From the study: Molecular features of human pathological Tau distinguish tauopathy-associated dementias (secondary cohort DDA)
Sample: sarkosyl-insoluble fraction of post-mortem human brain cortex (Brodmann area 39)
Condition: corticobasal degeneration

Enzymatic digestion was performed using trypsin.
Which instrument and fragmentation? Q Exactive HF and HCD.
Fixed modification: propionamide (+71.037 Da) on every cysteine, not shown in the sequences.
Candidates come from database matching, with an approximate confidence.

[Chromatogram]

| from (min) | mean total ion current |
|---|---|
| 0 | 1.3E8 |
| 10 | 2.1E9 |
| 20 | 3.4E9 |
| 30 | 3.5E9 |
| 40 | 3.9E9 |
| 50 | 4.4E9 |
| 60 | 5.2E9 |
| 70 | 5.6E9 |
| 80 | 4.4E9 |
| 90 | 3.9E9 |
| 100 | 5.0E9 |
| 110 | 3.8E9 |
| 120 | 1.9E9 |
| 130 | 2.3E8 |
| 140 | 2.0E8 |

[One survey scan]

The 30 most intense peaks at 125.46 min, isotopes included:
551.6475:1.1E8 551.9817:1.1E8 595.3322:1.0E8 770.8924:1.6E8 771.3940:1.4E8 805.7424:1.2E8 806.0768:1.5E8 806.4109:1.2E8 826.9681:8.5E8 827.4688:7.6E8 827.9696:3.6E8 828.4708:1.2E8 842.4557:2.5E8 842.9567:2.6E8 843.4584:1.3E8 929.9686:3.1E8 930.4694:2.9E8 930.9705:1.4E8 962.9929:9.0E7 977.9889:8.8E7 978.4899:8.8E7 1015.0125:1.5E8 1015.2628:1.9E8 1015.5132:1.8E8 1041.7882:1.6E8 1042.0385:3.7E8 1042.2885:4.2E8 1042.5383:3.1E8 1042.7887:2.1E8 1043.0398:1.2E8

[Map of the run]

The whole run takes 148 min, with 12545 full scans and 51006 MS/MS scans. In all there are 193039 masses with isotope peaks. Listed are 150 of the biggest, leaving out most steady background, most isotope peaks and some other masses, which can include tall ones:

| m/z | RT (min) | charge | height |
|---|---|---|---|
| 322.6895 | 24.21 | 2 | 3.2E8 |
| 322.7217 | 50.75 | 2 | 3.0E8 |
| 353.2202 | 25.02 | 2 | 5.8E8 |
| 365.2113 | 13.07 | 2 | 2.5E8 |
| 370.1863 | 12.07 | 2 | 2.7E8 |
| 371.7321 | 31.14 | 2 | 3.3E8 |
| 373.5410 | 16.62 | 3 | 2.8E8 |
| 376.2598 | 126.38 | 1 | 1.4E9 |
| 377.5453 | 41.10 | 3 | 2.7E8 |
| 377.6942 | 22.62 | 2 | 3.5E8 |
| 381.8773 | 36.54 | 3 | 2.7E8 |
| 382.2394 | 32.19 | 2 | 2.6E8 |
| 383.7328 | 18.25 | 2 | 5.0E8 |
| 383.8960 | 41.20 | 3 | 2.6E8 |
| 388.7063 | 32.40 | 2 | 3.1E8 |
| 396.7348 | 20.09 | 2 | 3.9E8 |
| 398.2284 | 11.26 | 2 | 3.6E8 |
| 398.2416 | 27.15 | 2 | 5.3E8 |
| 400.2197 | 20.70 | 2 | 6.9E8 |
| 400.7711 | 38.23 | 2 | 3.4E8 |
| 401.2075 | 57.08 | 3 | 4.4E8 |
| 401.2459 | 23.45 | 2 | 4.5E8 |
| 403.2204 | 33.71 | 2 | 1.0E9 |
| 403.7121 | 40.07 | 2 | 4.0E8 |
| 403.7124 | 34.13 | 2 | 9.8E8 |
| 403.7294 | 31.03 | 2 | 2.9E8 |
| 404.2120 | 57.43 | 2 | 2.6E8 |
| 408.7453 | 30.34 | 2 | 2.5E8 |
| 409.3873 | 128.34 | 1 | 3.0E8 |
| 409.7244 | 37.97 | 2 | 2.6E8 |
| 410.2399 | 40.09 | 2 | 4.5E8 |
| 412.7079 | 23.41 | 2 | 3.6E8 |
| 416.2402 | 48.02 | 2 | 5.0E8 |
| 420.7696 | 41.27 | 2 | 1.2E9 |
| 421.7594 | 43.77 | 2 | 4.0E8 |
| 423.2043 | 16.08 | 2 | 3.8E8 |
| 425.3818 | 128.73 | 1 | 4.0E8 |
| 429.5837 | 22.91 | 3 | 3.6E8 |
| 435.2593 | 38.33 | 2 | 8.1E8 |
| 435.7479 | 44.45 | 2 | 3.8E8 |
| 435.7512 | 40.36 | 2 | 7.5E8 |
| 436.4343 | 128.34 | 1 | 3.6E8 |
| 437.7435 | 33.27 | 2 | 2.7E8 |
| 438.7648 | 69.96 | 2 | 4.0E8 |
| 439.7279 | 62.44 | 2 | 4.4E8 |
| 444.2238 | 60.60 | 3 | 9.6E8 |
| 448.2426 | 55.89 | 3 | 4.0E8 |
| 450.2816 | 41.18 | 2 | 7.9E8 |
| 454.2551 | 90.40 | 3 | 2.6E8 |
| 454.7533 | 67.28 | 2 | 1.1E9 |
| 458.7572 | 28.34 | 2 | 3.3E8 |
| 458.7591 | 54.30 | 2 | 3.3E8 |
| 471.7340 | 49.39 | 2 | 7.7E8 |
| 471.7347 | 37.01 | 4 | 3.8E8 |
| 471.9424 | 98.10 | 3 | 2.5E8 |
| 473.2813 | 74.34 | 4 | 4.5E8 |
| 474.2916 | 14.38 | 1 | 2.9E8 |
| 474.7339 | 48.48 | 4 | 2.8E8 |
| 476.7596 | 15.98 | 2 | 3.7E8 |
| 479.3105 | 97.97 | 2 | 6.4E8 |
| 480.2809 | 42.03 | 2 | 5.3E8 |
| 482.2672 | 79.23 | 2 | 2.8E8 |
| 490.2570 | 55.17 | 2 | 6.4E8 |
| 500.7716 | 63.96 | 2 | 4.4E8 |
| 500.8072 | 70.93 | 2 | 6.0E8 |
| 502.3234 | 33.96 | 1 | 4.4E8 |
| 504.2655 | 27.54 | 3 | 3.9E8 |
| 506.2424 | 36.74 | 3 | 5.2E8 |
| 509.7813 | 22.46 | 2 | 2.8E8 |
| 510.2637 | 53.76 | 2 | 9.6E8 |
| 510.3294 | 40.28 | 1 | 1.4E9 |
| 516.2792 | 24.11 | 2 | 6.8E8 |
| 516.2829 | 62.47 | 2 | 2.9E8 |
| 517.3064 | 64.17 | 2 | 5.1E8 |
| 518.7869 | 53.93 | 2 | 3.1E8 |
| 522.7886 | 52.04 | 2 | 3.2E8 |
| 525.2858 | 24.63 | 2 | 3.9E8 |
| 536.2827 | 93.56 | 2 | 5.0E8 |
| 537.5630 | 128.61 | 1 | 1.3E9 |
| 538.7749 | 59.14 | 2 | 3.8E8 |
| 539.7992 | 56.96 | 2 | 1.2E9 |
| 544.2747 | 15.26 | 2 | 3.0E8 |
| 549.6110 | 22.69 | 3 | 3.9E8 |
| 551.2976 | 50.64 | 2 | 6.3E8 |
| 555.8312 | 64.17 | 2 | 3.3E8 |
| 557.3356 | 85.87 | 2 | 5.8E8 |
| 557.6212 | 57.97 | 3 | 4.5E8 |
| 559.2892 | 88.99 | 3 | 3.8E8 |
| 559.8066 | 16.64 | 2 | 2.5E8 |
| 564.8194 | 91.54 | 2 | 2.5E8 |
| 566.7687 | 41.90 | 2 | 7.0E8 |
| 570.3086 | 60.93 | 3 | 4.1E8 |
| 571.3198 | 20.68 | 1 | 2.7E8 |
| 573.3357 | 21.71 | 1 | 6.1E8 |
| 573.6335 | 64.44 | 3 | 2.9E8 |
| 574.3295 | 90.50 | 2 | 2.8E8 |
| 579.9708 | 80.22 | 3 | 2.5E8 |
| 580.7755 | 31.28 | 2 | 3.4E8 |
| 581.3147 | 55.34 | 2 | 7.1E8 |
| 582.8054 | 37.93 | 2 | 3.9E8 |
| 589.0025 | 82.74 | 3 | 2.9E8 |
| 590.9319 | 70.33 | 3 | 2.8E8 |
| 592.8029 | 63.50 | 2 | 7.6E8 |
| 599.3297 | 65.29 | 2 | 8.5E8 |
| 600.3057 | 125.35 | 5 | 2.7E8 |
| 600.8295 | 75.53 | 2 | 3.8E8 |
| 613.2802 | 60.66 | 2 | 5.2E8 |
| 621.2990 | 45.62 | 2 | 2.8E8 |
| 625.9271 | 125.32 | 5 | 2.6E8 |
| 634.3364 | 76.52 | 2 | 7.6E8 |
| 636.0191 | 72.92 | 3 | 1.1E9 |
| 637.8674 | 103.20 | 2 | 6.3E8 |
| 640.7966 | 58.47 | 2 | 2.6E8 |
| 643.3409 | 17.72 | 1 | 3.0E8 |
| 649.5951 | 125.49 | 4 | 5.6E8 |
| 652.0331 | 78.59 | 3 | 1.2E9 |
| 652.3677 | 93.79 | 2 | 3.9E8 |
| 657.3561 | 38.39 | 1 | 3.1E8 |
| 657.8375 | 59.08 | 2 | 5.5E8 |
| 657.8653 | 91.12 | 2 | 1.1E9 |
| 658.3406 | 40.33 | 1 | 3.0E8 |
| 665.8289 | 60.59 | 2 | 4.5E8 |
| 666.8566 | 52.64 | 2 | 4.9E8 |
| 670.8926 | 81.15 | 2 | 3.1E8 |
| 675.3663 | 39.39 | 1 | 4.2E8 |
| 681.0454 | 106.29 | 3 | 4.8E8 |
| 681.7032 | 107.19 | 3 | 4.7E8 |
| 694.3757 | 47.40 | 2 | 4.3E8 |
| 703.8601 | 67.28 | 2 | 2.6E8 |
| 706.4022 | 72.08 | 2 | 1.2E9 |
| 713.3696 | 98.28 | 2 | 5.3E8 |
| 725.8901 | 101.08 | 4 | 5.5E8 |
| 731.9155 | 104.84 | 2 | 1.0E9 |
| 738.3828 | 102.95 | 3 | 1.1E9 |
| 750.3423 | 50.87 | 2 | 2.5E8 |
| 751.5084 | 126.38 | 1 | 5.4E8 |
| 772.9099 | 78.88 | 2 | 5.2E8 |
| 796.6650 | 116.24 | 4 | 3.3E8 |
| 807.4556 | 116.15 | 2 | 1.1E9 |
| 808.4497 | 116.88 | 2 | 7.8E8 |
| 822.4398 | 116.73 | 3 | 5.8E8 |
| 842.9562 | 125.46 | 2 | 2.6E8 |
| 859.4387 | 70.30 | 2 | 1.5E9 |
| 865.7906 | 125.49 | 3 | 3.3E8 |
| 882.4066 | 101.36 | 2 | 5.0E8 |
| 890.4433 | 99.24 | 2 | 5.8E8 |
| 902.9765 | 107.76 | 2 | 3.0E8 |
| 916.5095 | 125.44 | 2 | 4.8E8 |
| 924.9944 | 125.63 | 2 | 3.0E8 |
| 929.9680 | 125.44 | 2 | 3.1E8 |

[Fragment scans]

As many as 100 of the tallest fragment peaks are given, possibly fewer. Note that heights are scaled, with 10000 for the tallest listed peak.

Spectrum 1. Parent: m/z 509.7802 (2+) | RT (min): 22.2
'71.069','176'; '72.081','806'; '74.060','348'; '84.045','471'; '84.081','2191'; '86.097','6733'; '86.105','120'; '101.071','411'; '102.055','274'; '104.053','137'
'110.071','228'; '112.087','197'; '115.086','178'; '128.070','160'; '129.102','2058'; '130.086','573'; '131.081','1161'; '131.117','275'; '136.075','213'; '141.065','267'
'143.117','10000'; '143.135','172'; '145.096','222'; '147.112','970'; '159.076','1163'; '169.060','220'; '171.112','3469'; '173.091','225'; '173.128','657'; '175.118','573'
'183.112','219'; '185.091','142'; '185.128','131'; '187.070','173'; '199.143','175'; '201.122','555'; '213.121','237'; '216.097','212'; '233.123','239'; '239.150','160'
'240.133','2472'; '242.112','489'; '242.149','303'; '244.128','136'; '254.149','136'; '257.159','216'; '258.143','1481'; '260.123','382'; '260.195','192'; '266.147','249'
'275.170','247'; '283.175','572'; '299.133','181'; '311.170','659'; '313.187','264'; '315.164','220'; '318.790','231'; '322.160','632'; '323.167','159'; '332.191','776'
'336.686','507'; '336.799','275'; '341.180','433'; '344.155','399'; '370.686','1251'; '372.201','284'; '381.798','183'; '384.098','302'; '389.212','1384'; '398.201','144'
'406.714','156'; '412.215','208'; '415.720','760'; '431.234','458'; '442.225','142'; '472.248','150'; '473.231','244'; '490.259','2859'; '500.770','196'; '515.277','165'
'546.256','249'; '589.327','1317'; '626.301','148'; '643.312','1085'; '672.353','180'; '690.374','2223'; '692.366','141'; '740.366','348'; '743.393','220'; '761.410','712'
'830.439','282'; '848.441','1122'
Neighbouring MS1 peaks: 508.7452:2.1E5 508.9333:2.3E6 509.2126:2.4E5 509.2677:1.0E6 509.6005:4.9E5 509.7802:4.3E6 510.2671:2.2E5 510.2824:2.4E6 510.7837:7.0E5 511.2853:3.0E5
Putative peptide: GLSATVTGGQK
Estimated probability: 99%
Peak labels:
147.112  y(1)
275.170  y(2)
332.191  y(3)
389.212  y(4)
490.259  y(5)
589.327  y(6)
690.374  y(7)
761.410  y(8)
848.441  y(9)
171.112  b(2)
258.143  b(3)
129.102  y(1)-H2O
130.086  y(1)-NH3
257.159  y(2)-H2O
315.164  y(3)-NH3
472.248  y(5)-H2O
473.231  y(5)-NH3
336.686  y(7)-H2O 2+
372.201  y(8)-H2O 2+
830.439  y(9)-H2O
415.720  y(9)-H2O 2+
240.133  b(3)-H2O
311.170  b(4)-H2O
412.215  b(5)-H2O
143.117  a(2)
500.770  precursor-H2O 2+
131.081  int SA-CO
141.065  int SA-H2O
145.096  int AT-CO
159.076  int SA
173.091  int AT
173.128  int LS-CO
183.112  int LS-H2O
201.122  int LS
216.097  int TGG
242.112  int SAT-H2O
260.123  int SAT
344.155  int TGGQ
72.081  imm. V
74.060  imm. T
84.045  imm. Q-NH3
84.081  imm. K-NH3
86.097  imm. L/I
101.071  imm. Q

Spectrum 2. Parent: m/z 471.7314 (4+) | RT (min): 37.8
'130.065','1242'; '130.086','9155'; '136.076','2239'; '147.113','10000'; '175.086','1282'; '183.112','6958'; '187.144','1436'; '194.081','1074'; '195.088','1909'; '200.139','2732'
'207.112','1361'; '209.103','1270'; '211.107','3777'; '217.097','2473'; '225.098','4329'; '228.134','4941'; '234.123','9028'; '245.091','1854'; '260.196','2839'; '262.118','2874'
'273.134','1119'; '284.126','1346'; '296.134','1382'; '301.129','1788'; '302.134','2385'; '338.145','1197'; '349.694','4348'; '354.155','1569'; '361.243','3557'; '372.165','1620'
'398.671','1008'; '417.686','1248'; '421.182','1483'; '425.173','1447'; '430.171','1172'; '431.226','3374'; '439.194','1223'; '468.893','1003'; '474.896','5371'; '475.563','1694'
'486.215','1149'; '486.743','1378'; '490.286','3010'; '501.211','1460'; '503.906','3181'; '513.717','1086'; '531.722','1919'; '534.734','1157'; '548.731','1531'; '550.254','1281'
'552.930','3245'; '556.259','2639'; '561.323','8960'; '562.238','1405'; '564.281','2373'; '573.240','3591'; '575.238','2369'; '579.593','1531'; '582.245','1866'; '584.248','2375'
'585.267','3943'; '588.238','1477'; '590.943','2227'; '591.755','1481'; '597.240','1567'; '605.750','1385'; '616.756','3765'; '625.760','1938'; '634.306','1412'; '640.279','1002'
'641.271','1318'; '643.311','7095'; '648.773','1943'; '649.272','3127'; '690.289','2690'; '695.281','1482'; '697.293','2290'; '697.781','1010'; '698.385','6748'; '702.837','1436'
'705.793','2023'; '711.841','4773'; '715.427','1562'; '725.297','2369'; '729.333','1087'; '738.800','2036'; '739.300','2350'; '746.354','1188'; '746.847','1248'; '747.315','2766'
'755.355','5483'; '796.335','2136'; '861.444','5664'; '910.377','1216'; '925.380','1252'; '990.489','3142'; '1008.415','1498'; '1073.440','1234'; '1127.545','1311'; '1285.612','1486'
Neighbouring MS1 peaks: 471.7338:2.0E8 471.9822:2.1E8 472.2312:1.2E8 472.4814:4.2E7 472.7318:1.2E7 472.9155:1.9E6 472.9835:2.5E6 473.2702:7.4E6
Putative peptide: LNFSHGTHEYHAETIK
Estimated probability: 99%
Peak labels:
147.113  y(1)
260.196  y(2)
361.243  y(3)
490.286  y(4)
561.323  y(5)
698.385  y(6)
349.694  y(6) 2+
861.444  y(7)
431.226  y(7) 2+
990.489  y(8)
1127.545  y(9)
564.281  y(9) 2+
1285.612  y(11)
643.311  y(11) 2+
711.841  y(12) 2+
474.896  y(12) 3+
755.355  y(13) 2+
503.906  y(13) 3+
552.930  y(14) 3+
590.943  y(15) 3+
228.134  b(2)
130.086  y(1)-NH3
486.743  y(8)-H2O 2+
634.306  y(11)-H2O 2+
702.837  y(12)-H2O 2+
746.354  y(13)-H2O 2+
746.847  y(13)-NH3 2+
211.107  b(2)-NH3
200.139  a(2)
195.088  int HG
209.103  int HA
225.098  int SH
234.123  int NF-CO
262.118  int NF
273.134  int YH-CO
296.134  int HGT
301.129  int YH
302.134  int AET
338.145  int HAE
354.155  int FSH-H2O
372.165  int FSH
430.171  int HEY
439.194  int HAET
501.211  int EYHA
136.076  imm. Y

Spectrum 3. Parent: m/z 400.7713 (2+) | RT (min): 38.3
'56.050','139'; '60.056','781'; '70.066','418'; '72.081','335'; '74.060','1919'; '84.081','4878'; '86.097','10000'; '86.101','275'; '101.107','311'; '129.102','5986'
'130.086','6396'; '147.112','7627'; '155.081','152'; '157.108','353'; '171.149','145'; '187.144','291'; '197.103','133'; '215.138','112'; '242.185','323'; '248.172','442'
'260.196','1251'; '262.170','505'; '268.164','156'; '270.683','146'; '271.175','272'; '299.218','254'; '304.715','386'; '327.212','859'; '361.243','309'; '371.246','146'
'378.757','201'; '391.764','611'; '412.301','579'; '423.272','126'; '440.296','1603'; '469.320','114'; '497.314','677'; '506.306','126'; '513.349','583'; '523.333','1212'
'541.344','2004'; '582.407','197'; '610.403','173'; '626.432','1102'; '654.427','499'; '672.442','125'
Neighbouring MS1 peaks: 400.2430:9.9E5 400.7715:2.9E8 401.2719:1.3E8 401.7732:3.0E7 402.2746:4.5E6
Putative peptide: RGILTLK
Estimated probability: 95%
Peak labels:
147.112  y(1)
260.196  y(2)
361.243  y(3)
327.212  b(3)
440.296  b(4)
541.344  b(5)
271.175  b(5) 2+
654.427  b(6)
129.102  y(1)-H2O
130.086  y(1)-NH3
242.185  y(2)-H2O
197.103  b(2)-NH3
423.272  b(4)-NH3
523.333  b(5)-H2O
262.170  b(5)-H2O 2+
299.218  a(3)
412.301  a(4)
513.349  a(5)
626.432  a(6)
391.764  precursor-H2O 2+
187.144  int LT-CO
215.138  int LT
74.060  imm. T
84.081  imm. K-NH3
86.097  imm. L/I
101.107  imm. K

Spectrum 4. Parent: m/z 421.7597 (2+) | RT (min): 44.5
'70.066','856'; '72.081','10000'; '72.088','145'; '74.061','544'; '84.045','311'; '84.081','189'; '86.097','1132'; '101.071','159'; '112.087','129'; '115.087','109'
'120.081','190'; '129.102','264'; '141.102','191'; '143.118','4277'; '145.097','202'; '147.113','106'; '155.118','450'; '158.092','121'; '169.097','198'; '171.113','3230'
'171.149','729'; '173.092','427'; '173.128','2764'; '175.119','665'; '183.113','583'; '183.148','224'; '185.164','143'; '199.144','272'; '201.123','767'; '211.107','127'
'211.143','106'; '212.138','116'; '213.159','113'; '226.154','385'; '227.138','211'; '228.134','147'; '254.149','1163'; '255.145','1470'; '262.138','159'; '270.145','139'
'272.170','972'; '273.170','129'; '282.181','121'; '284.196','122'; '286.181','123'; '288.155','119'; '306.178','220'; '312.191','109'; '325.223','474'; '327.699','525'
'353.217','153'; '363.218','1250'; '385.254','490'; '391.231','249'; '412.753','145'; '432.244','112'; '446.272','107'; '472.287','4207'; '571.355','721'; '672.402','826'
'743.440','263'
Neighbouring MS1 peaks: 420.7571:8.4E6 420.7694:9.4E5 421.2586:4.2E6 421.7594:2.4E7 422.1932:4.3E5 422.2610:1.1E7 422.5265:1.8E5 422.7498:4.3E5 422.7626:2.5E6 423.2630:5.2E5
Putative peptide: VATVSLPR
Estimated probability: 99%
Peak labels:
175.119  y(1)
272.170  y(2)
385.254  y(3)
472.287  y(4)
286.181  y(5) 2+
672.402  y(6)
743.440  y(7)
171.113  b(2)
158.092  y(1)-NH3
255.145  y(2)-NH3
228.134  y(4)-NH3 2+
327.699  y(6)-H2O 2+
363.218  y(7)-H2O 2+
254.149  b(3)-H2O
353.217  b(4)-H2O
143.118  a(2)
412.753  precursor-H2O 2+
145.097  int AT-CO
173.092  int AT
173.128  int TV-CO
183.113  int TV-H2O
183.148  int LP-CO
201.123  int TV
211.143  int LP
270.145  int TVS-H2O
288.155  int TVS
70.066  imm. P
72.081  imm. V
74.061  imm. T
86.097  imm. L/I
112.087  imm. R-NH3

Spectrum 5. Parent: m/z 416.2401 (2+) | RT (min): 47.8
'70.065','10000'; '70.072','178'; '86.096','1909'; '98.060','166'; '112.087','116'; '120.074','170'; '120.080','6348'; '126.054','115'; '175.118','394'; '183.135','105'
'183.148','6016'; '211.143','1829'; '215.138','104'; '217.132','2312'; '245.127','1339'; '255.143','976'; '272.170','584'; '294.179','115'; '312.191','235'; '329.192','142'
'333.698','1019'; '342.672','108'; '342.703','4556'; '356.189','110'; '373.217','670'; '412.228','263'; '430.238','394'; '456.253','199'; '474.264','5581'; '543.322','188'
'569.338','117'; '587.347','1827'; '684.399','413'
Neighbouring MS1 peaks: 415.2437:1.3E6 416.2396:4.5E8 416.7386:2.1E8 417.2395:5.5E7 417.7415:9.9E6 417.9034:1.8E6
Putative peptide: FPITTPR
Estimated probability: 99%
Peak labels:
175.118  y(1)
272.170  y(2)
373.217  y(3)
474.264  y(4)
587.347  y(5)
294.179  y(5) 2+
684.399  y(6)
342.703  y(6) 2+
245.127  b(2)
255.143  y(2)-NH3
356.189  y(3)-NH3
456.253  y(4)-H2O
569.338  y(5)-H2O
333.698  y(6)-H2O 2+
217.132  a(2)
183.148  int PI-CO
211.143  int PI
215.138  int IT
312.191  int PIT
70.065  imm. P
86.096  imm. L/I
112.087  imm. R-NH3
120.080  imm. F

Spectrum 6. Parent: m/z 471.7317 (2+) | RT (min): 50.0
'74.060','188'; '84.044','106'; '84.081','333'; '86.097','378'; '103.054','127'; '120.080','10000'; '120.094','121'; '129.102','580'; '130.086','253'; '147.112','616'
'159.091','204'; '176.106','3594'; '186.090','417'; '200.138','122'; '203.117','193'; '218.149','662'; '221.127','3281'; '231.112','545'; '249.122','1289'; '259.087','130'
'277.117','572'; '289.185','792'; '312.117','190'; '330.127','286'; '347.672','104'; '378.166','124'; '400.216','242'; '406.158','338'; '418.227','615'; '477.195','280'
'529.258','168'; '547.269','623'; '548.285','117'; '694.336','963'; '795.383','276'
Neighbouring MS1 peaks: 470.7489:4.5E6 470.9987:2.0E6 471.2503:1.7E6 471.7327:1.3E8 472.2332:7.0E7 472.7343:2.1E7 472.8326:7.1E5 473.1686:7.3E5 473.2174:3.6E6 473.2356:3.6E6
Putative peptide: FTFEEAAK
Estimated probability: 99%
Peak labels:
147.112  y(1)
218.149  y(2)
289.185  y(3)
418.227  y(4)
547.269  y(5)
694.336  y(6)
347.672  y(6) 2+
795.383  y(7)
249.122  b(2)
129.102  y(1)-H2O
130.086  y(1)-NH3
200.138  y(2)-H2O
400.216  y(4)-H2O
529.258  y(5)-H2O
231.112  b(2)-H2O
221.127  a(2)
277.117  int FE
312.117  int EEA-H2O
330.127  int EEA
378.166  int TFE
406.158  int FEE
477.195  int FEEA
74.060  imm. T
84.044  imm. E-H2O
84.081  imm. K-NH3
120.080  imm. F

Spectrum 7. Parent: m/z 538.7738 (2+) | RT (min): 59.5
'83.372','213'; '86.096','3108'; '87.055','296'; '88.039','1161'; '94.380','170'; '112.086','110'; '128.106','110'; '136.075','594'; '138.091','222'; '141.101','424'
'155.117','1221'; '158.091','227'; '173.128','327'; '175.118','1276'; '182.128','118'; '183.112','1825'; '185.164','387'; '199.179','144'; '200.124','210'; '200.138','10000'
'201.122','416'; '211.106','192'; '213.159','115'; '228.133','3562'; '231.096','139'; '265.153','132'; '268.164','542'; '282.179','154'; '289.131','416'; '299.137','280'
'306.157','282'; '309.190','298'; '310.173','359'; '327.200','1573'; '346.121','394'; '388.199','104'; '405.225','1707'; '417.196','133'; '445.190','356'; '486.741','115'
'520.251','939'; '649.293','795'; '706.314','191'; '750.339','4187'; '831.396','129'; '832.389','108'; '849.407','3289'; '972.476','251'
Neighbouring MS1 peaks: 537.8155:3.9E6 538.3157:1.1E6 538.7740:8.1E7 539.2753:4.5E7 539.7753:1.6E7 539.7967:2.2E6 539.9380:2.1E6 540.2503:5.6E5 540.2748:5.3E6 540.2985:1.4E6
Putative peptide: NLVTEDVMR
Estimated probability: 99%
Peak labels:
175.118  y(1)
306.157  y(2)
405.225  y(3)
520.251  y(4)
649.293  y(5)
750.339  y(6)
849.407  y(7)
228.133  b(2)
327.200  b(3)
158.091  y(1)-NH3
289.131  y(2)-NH3
388.199  y(3)-NH3
831.396  y(7)-H2O
832.389  y(7)-NH3
211.106  b(2)-NH3
309.190  b(3)-H2O
310.173  b(3)-NH3
87.055  a(1)
200.138  a(2)
173.128  int VT-CO
183.112  int VT-H2O
185.164  int LV-CO
201.122  int VT
213.159  int LV
231.096  int TE
346.121  int TED
445.190  int VTED
86.096  imm. L/I
88.039  imm. D
112.086  imm. R-NH3

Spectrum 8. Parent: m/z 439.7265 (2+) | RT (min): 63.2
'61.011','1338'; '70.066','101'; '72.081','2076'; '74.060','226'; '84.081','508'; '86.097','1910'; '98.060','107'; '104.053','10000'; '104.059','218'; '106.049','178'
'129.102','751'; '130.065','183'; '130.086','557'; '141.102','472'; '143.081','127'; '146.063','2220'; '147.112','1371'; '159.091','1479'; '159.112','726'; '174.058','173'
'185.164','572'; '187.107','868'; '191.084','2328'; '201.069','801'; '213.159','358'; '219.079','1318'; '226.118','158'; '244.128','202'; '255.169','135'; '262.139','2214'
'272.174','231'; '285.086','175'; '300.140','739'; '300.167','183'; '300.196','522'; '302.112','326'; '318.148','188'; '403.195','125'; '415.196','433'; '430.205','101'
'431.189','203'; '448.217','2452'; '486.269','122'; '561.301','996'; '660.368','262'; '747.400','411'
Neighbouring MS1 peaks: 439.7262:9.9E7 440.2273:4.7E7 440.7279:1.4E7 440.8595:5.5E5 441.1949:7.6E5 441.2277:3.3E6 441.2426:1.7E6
Putative peptide: MSVIWDK
Estimated probability: 99%
Peak labels:
147.112  y(1)
262.139  y(2)
448.217  y(3)
561.301  y(4)
660.368  y(5)
747.400  y(6)
219.079  b(2)
318.148  b(3)
129.102  y(1)-H2O
130.086  y(1)-NH3
244.128  y(2)-H2O
430.205  y(3)-H2O
431.189  y(3)-NH3
201.069  b(2)-H2O
300.140  b(3)-H2O
191.084  a(2)
159.112  int SV-CO
185.164  int VI-CO
187.107  int SV
213.159  int VI
302.112  int WD
415.196  int IWD
486.269  int SVIW
72.081  imm. V
84.081  imm. K-NH3
86.097  imm. L/I
104.053  imm. M
159.091  imm. W

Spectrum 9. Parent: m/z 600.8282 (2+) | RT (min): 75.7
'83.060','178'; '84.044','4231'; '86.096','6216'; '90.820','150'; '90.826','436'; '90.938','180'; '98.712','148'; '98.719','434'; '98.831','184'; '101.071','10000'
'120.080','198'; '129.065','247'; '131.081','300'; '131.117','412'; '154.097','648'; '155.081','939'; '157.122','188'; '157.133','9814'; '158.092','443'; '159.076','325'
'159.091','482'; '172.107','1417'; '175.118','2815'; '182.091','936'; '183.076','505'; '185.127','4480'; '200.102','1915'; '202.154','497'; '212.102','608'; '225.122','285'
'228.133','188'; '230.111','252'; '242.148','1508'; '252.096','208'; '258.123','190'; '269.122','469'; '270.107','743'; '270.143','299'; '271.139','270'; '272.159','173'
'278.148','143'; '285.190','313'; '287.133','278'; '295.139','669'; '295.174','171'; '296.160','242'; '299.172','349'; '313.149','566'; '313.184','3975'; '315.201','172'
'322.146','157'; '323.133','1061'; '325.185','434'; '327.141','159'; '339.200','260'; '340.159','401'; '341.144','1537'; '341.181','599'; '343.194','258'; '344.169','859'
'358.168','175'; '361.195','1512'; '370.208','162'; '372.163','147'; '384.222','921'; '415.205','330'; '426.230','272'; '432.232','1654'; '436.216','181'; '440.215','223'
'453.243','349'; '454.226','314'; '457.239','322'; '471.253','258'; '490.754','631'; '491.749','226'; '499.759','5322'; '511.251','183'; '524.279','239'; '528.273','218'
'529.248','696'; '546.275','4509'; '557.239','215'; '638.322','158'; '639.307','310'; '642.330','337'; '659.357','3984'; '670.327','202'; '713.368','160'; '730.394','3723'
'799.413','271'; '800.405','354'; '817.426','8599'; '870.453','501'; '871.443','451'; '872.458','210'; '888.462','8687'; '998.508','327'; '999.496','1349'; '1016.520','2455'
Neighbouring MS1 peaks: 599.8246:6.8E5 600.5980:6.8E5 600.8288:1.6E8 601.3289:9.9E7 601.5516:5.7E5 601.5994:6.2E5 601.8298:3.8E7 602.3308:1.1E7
Putative peptide: ALQASALNAWR
Estimated probability: 99%
Peak labels:
175.118  y(1)
361.195  y(2)
432.232  y(3)
546.275  y(4)
659.357  y(5)
730.394  y(6)
817.426  y(7)
888.462  y(8)
1016.520  y(9)
185.127  b(2)
313.184  b(3)
384.222  b(4)
471.253  b(5)
158.092  y(1)-NH3
344.169  y(2)-NH3
415.205  y(3)-NH3
529.248  y(4)-NH3
642.330  y(5)-NH3
713.368  y(6)-NH3
799.413  y(7)-H2O
800.405  y(7)-NH3
870.453  y(8)-H2O
871.443  y(8)-NH3
998.508  y(9)-H2O
999.496  y(9)-NH3
499.759  y(9)-H2O 2+
295.174  b(3)-H2O
296.160  b(3)-NH3
453.243  b(5)-H2O
454.226  b(5)-NH3
524.279  b(6)-H2O
157.133  a(2)
285.190  a(3)
131.081  int AS-CO
159.076  int AS
172.107  int QA-CO
200.102  int QA
212.102  int ASA-H2O
228.133  int LN
230.111  int ASA
242.148  int LQ
258.123  int AW
269.122  int QAS-H2O
272.159  int SAL
287.133  int QAS
299.172  int ALN
343.194  int ASAL
358.168  int QASA
370.208  int ALNA
372.163  int NAW
84.044  imm. Q-NH3
86.096  imm. L/I
101.071  imm. Q
159.091  imm. W

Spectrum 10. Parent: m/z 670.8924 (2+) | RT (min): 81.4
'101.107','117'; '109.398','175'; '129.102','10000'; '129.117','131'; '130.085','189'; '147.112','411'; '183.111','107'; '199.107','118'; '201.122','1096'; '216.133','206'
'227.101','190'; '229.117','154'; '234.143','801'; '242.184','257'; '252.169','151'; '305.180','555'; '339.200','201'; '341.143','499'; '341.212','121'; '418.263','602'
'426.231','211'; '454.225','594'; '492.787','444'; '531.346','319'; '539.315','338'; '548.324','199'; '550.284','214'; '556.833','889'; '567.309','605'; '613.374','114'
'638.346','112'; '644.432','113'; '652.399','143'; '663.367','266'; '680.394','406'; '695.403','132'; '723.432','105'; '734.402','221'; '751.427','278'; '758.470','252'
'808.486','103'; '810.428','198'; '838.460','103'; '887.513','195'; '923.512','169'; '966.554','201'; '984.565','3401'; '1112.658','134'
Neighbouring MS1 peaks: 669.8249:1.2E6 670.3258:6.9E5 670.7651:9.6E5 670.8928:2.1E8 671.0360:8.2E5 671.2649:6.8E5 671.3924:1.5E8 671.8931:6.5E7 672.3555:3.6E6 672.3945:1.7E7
Putative peptide: DLKPENLLLASK
Estimated probability: 99%
Peak labels:
147.112  y(1)
234.143  y(2)
305.180  y(3)
418.263  y(4)
531.346  y(5)
644.432  y(6)
758.470  y(7)
887.513  y(8)
984.565  y(9)
492.787  y(9) 2+
1112.658  y(10)
556.833  y(10) 2+
613.374  y(11) 2+
229.117  b(2)
810.428  b(7)
923.512  b(8)
129.102  y(1)-H2O
130.085  y(1)-NH3
216.133  y(2)-H2O
966.554  y(9)-H2O
548.324  y(10)-NH3 2+
339.200  b(3)-H2O
201.122  a(2)
199.107  int PE-CO
227.101  int PE
242.184  int LK
341.143  int PEN
454.225  int PENL
567.309  int PENLL
680.394  int PENLLL
101.107  imm. K

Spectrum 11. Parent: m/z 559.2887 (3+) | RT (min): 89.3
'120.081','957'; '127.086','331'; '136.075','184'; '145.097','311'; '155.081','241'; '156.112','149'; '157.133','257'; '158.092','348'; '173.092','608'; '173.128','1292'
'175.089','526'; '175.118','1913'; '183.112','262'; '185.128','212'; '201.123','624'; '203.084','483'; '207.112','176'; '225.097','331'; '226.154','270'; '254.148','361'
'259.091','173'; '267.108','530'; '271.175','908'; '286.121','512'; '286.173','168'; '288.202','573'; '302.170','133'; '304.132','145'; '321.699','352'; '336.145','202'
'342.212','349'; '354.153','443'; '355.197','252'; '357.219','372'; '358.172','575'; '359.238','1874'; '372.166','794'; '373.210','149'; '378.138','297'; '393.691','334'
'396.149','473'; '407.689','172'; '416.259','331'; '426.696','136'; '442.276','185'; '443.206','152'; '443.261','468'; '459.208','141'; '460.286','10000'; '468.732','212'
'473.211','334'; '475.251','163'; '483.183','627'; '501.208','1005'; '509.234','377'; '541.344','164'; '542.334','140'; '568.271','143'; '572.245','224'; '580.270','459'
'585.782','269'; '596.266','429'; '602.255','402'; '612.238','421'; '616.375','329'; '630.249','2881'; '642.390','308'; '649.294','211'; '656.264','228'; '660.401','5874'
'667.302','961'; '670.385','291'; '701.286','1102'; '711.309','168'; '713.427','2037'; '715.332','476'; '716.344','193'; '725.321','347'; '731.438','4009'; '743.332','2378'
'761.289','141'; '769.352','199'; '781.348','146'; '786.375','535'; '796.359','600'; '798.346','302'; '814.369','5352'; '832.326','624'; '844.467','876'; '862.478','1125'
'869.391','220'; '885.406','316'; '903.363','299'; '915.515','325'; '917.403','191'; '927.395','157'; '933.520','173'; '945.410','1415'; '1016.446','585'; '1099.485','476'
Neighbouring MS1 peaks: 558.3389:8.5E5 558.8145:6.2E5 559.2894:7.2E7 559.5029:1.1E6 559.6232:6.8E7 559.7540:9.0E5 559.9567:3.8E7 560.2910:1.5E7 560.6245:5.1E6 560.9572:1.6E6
Putative peptide: FSHEEIAMATVTALR
Estimated probability: 99%
Peak labels:
175.118  y(1)
288.202  y(2)
359.238  y(3)
460.286  y(4)
660.401  y(6)
731.438  y(7)
862.478  y(8)
933.520  y(9)
372.166  b(3)
501.208  b(4)
630.249  b(5)
743.332  b(6)
814.369  b(7)
407.689  b(7) 2+
945.410  b(8)
473.211  b(8) 2+
1016.446  b(9)
158.092  y(1)-NH3
271.175  y(2)-NH3
342.212  y(3)-NH3
442.276  y(4)-H2O
443.261  y(4)-NH3
541.344  y(5)-H2O
642.390  y(6)-H2O
321.699  y(6)-H2O 2+
713.427  y(7)-H2O
357.219  y(7)-H2O 2+
844.467  y(8)-H2O
354.153  b(3)-H2O
612.238  b(5)-H2O
725.321  b(6)-H2O
796.359  b(7)-H2O
927.395  b(8)-H2O
1099.485  b(10)-H2O
207.112  a(2)
602.255  a(5)
786.375  a(7)
145.097  int AT-CO
155.081  int AT-H2O
157.133  int IA-CO
173.092  int AT
173.128  int TV-CO
175.089  int AM-CO
183.112  int TV-H2O
185.128  int IA
201.123  int TV
203.084  int AM
225.097  int SH
259.091  int EE
267.108  int HE
286.121  int MAT-H2O
286.173  int TAL
302.170  int TVT
304.132  int MAT
378.138  int HEE-H2O
396.149  int HEE
483.183  int SHEE
509.234  int HEEI
120.081  imm. F

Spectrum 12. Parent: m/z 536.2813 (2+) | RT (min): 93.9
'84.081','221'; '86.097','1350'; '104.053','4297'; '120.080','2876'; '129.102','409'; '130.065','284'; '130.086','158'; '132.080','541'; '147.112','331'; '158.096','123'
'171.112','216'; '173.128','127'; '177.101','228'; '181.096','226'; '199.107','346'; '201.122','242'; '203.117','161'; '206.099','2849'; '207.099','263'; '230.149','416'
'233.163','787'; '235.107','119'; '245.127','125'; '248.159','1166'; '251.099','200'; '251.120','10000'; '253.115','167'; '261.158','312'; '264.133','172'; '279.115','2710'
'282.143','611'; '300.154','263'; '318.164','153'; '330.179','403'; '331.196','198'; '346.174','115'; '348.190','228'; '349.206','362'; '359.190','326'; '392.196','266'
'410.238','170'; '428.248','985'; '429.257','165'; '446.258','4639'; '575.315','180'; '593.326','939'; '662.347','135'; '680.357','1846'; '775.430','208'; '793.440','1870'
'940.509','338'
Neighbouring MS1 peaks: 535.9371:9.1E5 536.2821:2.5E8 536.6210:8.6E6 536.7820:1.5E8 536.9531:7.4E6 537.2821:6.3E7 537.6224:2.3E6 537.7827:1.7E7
Putative peptide: MFLSFPTTK
Estimated probability: 99%
Peak labels:
147.112  y(1)
248.159  y(2)
349.206  y(3)
446.258  y(4)
593.326  y(5)
680.357  y(6)
793.440  y(7)
940.509  y(8)
279.115  b(2)
392.196  b(3)
129.102  y(1)-H2O
130.086  y(1)-NH3
230.149  y(2)-H2O
331.196  y(3)-H2O
428.248  y(4)-H2O
575.315  y(5)-H2O
662.347  y(6)-H2O
775.430  y(7)-H2O
251.120  a(2)
171.112  int PT-CO
173.128  int LS-CO
181.096  int PT-H2O
199.107  int PT
201.122  int LS
233.163  int FL-CO
235.107  int SF
245.127  int FP
261.158  int FL
282.143  int PTT-H2O
300.154  int PTT
330.179  int FLS-H2O
346.174  int FPT
348.190  int FLS
84.081  imm. K-NH3
86.097  imm. L/I
104.053  imm. M
120.080  imm. F

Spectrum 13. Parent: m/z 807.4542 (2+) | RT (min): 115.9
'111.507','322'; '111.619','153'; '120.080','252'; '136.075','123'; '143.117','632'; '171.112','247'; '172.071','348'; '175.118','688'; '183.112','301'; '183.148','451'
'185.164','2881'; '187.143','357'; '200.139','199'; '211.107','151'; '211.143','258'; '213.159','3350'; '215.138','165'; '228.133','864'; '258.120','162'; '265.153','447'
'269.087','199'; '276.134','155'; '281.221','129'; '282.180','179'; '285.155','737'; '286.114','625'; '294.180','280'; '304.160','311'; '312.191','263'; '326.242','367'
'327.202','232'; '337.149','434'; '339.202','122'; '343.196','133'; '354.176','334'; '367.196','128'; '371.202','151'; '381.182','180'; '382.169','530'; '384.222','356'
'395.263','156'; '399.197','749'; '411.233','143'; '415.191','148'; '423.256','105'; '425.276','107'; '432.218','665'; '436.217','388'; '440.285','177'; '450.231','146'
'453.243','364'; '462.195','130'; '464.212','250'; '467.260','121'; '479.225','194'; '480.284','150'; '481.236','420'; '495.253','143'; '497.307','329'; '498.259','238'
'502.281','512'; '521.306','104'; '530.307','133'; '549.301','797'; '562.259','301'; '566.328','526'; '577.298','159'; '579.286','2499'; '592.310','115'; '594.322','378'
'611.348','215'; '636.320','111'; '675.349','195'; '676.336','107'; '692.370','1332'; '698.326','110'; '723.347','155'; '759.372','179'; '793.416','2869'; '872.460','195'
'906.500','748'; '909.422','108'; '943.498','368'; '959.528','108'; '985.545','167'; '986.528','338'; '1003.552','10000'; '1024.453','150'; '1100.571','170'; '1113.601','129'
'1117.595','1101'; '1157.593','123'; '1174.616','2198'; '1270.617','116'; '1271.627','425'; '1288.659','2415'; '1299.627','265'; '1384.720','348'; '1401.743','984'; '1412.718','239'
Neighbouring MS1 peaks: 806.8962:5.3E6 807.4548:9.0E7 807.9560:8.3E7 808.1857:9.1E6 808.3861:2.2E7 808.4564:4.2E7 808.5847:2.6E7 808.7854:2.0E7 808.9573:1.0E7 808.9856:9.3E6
Putative peptide: LVINGNPITIFQER
Estimated probability: 99%
Peak labels:
175.118  y(1)
304.160  y(2)
432.218  y(3)
579.286  y(4)
692.370  y(5)
793.416  y(6)
906.500  y(7)
1003.552  y(8)
502.281  y(8) 2+
1117.595  y(9)
1174.616  y(10)
1288.659  y(11)
1401.743  y(12)
213.159  b(2)
326.242  b(3)
440.285  b(4)
497.307  b(5)
611.348  b(6)
415.191  y(3)-NH3
562.259  y(4)-NH3
675.349  y(5)-NH3
985.545  y(8)-H2O
986.528  y(8)-NH3
1100.571  y(9)-NH3
1157.593  y(10)-NH3
1271.627  y(11)-NH3
636.320  y(11)-NH3 2+
1384.720  y(12)-NH3
423.256  b(4)-NH3
480.284  b(5)-NH3
594.322  b(6)-NH3
185.164  a(2)
172.071  int NG
183.148  int PI-CO
187.143  int IT-CO
200.139  int IN-CO
211.143  int PI
215.138  int IT
228.133  int IN
276.134  int FQ
285.155  int ING
286.114  int NGN
294.180  int PIT-H2O
312.191  int PIT
327.202  int VIN
384.222  int VING
399.197  int INGN
425.276  int PITI
120.080  imm. F

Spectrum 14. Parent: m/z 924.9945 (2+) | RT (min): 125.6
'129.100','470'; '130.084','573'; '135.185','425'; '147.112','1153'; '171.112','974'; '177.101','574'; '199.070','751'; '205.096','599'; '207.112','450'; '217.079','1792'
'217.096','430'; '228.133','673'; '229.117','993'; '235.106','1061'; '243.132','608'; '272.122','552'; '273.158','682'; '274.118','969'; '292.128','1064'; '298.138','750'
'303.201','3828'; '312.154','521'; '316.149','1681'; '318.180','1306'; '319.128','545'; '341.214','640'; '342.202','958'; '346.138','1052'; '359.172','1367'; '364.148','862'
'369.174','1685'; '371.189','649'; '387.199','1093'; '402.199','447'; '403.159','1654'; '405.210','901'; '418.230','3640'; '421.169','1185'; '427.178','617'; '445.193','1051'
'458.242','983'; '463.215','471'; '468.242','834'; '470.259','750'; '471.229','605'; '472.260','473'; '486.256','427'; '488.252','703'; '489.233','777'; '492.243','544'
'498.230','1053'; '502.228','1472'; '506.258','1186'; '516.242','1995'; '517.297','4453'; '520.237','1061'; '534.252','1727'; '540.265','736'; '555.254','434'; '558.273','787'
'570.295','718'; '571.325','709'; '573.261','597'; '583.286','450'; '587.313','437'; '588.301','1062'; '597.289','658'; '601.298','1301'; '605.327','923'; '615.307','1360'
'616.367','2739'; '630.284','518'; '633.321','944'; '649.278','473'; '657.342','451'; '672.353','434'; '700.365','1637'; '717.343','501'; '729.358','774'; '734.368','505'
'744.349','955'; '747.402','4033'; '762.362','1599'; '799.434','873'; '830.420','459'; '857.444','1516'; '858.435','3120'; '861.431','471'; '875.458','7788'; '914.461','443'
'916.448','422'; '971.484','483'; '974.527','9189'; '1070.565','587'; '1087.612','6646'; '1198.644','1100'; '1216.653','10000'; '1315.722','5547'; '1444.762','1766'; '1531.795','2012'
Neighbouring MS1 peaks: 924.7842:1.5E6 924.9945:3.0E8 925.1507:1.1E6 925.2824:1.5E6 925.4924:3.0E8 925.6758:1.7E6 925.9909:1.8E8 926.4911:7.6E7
Putative peptide: LGFSEVELVQMVVDGVK
Estimated probability: 99%
Peak labels:
147.112  y(1)
303.201  y(3)
418.230  y(4)
517.297  y(5)
616.367  y(6)
747.402  y(7)
1087.612  y(10)
1216.653  y(11)
1315.722  y(12)
1444.762  y(13)
1531.795  y(14)
171.112  b(2)
318.180  b(3)
405.210  b(4)
534.252  b(5)
633.321  b(6)
762.362  b(7)
129.100  y(1)-H2O
130.084  y(1)-NH3
858.435  y(8)-NH3
1198.644  y(11)-H2O
387.199  b(4)-H2O
516.242  b(5)-H2O
615.307  b(6)-H2O
744.349  b(7)-H2O
506.258  a(5)
605.327  a(6)
734.368  a(7)
177.101  int GF-CO
199.070  int SE-H2O
205.096  int GF
207.112  int FS-CO
217.079  int SE
217.096  int FS-H2O
228.133  int VQ
229.117  int EV
235.106  int FS
243.132  int EL
272.122  int VDG
274.118  int GFS-H2O
292.128  int GFS
298.138  int SEV-H2O
316.149  int SEV
341.214  int LVQ
342.202  int VEL
346.138  int FSE-H2O
359.172  int VQM
364.148  int FSE
371.189  int VVDG
421.169  int GFSE
445.193  int SEVE
458.242  int VQMV
463.215  int FSEV
470.259  int ELVQ
472.260  int LVQM

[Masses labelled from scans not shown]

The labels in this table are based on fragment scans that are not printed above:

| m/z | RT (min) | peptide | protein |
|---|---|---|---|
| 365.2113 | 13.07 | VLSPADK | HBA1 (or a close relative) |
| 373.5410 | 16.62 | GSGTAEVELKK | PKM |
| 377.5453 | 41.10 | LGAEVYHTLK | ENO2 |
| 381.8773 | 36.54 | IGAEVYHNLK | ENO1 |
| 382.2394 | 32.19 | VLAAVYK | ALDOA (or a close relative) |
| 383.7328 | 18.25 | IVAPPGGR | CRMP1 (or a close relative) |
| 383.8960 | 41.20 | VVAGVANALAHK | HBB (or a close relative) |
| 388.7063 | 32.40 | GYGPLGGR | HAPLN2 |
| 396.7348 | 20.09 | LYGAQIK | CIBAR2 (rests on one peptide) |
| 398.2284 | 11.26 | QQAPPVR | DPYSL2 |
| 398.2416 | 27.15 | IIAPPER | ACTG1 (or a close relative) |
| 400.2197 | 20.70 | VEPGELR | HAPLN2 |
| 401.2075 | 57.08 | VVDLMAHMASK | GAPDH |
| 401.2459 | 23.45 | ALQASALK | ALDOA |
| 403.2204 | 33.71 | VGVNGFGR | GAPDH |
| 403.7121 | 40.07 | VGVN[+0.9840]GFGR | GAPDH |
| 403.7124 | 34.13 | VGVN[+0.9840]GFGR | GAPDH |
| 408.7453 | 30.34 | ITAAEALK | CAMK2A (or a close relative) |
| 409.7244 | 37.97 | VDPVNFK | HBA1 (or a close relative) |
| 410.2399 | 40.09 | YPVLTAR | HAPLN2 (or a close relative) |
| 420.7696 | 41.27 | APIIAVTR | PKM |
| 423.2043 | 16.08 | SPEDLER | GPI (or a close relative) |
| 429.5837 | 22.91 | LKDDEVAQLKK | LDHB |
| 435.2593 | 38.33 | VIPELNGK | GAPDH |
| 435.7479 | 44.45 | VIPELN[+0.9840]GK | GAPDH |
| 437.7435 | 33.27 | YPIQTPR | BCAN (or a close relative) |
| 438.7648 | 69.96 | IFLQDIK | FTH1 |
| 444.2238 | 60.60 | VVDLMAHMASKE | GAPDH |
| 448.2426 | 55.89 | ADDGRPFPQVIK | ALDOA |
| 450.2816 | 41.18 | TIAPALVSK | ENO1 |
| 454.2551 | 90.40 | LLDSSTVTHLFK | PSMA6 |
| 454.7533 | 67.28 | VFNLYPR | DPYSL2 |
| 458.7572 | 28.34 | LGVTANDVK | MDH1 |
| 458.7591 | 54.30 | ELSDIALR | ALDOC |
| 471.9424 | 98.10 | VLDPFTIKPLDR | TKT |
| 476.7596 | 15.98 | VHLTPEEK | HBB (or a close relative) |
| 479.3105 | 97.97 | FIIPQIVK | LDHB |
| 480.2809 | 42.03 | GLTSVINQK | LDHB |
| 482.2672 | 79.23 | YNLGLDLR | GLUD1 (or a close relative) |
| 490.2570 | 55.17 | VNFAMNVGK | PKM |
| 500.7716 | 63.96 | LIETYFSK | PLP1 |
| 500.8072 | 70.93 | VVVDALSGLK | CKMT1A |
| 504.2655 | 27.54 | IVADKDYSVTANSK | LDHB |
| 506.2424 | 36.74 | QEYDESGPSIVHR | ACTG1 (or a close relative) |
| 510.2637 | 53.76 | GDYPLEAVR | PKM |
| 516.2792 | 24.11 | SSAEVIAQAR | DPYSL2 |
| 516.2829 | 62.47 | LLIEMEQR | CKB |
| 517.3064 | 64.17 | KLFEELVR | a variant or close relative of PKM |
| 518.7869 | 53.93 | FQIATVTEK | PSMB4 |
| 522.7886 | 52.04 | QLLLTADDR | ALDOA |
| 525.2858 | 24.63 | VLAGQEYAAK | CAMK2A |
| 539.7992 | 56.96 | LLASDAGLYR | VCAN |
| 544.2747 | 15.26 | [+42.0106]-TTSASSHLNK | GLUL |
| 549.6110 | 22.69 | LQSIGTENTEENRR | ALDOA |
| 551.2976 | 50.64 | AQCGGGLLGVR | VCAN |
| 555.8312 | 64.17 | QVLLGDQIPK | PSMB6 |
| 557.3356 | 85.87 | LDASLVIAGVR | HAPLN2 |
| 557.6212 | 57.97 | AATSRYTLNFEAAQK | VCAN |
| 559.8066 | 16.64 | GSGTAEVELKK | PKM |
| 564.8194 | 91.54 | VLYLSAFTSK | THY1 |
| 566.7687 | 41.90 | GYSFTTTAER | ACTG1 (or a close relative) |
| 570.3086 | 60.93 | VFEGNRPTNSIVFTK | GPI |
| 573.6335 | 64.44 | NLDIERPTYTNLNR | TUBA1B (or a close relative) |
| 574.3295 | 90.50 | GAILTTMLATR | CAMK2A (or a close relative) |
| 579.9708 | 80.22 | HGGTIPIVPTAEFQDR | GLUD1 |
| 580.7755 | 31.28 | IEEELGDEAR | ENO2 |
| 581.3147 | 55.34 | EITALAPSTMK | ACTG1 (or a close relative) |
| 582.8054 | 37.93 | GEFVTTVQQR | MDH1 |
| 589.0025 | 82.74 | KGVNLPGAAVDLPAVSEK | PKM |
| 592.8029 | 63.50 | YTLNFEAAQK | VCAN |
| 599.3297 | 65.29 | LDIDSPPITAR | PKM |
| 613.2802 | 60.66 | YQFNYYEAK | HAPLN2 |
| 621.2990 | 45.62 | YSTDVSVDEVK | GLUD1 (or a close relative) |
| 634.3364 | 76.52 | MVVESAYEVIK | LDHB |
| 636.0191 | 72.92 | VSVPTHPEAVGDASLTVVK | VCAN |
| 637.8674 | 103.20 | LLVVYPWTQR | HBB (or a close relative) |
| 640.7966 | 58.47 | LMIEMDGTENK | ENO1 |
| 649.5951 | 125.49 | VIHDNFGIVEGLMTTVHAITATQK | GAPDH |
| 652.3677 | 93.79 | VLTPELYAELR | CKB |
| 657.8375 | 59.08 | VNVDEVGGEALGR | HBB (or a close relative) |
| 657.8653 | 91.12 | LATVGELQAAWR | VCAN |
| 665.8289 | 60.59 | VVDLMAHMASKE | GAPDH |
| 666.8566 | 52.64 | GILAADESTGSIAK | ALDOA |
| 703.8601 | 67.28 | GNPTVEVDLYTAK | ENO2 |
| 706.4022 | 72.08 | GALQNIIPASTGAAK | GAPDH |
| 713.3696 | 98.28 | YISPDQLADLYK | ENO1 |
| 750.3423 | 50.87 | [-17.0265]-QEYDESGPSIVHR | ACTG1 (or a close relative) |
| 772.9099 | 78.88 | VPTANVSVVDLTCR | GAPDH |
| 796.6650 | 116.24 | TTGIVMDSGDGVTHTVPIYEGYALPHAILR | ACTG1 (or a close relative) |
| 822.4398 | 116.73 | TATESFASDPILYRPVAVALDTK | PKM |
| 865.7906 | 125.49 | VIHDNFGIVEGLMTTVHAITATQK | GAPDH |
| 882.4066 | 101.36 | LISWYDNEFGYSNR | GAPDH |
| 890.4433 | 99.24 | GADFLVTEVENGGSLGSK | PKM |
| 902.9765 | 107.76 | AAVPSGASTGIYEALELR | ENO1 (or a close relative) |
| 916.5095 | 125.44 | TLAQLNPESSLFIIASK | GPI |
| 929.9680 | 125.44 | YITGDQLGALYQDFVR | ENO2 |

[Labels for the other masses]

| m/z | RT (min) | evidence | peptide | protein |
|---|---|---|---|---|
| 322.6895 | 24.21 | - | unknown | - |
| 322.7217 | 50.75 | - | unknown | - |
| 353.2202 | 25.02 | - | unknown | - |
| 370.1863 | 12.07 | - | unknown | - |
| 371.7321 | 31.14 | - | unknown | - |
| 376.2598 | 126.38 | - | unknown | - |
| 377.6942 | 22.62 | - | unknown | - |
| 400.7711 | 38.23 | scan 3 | RGILTLK | ACTG1 (or a close relative) |
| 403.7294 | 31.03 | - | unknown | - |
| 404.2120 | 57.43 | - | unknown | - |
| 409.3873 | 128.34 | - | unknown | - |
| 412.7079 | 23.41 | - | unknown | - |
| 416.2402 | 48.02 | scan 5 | FPITTPR | HAPLN2 |
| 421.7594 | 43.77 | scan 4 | VATVSLPR | Trypsin (P00761) of Sus scrofa, a contaminant |
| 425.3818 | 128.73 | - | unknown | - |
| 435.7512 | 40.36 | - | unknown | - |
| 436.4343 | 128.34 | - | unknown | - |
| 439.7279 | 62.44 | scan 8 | MSVIWDK | DPYSL2 (or a close relative) |
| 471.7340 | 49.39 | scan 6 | FTFEEAAK | VCAN |
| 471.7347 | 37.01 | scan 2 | LNFSHGTHEYHAETIK | PKM |
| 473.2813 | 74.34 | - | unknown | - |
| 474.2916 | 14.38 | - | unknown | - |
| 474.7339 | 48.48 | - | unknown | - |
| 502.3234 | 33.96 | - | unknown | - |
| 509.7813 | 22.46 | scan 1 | GLSATVTGGQK | PLP1 |
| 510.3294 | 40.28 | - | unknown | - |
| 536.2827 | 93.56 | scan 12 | MFLSFPTTK | HBA1 (or a close relative) |
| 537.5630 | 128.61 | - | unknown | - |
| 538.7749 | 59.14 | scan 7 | NLVTEDVMR | GPI |
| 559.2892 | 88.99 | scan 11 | FSHEEIAMATVTALR | ALDOA |
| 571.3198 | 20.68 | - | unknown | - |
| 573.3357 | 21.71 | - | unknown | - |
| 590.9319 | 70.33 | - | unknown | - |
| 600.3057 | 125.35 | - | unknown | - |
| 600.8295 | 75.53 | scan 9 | ALQASALNAWR | ALDOC |
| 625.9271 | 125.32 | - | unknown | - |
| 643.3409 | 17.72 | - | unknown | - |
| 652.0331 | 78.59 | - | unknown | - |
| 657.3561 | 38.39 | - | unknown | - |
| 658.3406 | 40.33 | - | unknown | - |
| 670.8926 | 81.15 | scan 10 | DLKPENLLLASK | CAMK2A (or a close relative) |
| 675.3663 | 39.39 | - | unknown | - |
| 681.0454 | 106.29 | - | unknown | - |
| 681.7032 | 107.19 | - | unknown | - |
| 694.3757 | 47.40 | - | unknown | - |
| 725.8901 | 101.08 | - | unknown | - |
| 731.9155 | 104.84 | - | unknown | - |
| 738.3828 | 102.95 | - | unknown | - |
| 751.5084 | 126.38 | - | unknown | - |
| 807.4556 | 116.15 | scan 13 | LVINGNPITIFQER | GAPDH |
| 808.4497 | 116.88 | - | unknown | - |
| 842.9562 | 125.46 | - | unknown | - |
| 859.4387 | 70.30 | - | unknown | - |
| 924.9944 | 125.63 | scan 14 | LGFSEVELVQMVVDGVK | CKB |

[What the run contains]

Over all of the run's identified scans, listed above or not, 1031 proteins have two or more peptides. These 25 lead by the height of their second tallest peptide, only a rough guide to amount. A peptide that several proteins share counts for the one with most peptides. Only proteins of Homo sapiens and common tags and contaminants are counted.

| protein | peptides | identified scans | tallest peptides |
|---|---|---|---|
| Dihydropyrimidinase-related protein 1 (CRMP1, Q14194) | 40 | 192 | 1.6E9 1.5E9 5.4E8 |
| Glyceraldehyde-3-phosphate dehydrogenase (GAPDH, P04406) | 56 | 744 | 1.2E9 1.1E9 1.0E9 |
| Pyruvate kinase PKM (PKM, P14618) | 61 | 622 | 1.2E9 1.1E9 9.8E8 |
| Dihydropyrimidinase-related protein 2 (DPYSL2, Q16555) | 34 | 509 | 1.2E9 1.1E9 1.1E9 |
| Versican core protein (VCAN, P13611) | 49 | 363 | 1.2E9 1.1E9 1.1E9 |
| Actin, cytoplasmic 2 (ACTG1, P63261) | 35 | 301 | 1.2E9 7.1E8 7.0E8 |
| L-lactate dehydrogenase B chain (LDHB, P07195) | 22 | 163 | 7.6E8 6.4E8 5.3E8 |
| Hyaluronan and proteoglycan link protein 2 (HAPLN2, Q9GZV7) | 26 | 178 | 6.9E8 5.8E8 5.2E8 |
| Hemoglobin subunit beta (HBB, P68871) | 16 | 115 | 6.3E8 5.5E8 5.5E8 |
| Alpha-enolase (ENO1, P06733) | 35 | 309 | 7.9E8 5.3E8 3.8E8 |
| Fructose-bisphosphate aldolase A (ALDOA, P04075) | 36 | 243 | 4.9E8 4.5E8 4.0E8 |
| Hemoglobin subunit alpha (HBA1, P69905) | 10 | 95 | 5.0E8 4.2E8 3.5E8 |
| Glucose-6-phosphate isomerase (GPI, P06744) | 33 | 203 | 4.8E8 4.1E8 3.8E8 |
| Glutamate dehydrogenase 1, mitochondrial (GLUD1, P00367) | 43 | 326 | 3.9E8 3.9E8 2.8E8 |
| Fructose-bisphosphate aldolase C (ALDOC, P09972) | 29 | 153 | 8.5E8 3.8E8 3.3E8 |
| Malate dehydrogenase, cytoplasmic (MDH1, P40925) | 17 | 93 | 3.9E8 3.3E8 3.1E8 |
| Gamma-enolase (ENO2, P09104) | 20 | 191 | 3.4E8 3.1E8 2.7E8 |
| Calcium/calmodulin-dependent protein kinase type II subunit alpha (CAMK2A, Q9UQM7) | 31 | 113 | 3.9E8 3.1E8 2.8E8 |
| Creatine kinase B-type (CKB, P12277) | 18 | 161 | 3.9E8 3.0E8 2.9E8 |
| Tubulin alpha-1B chain (TUBA1B, P68363) (or a close relative) | 27 | 167 | 5.9E8 2.9E8 2.5E8 |
| Myelin proteolipid protein (PLP1, P60201) | 7 | 49 | 4.4E8 2.8E8 1.7E8 |
| Transketolase (TKT, P29401) | 33 | 121 | 2.5E8 2.4E8 1.5E8 |
| Albumin (ALB, P02768) | 38 | 116 | 3.6E8 2.3E8 2.0E8 |
| Proteasome subunit alpha type-6 (PSMA6, P60900) | 18 | 74 | 2.6E8 2.2E8 1.5E8 |
| Alpha-synuclein (SNCA, P37840) | 12 | 63 | 2.1E8 2.1E8 1.3E8 |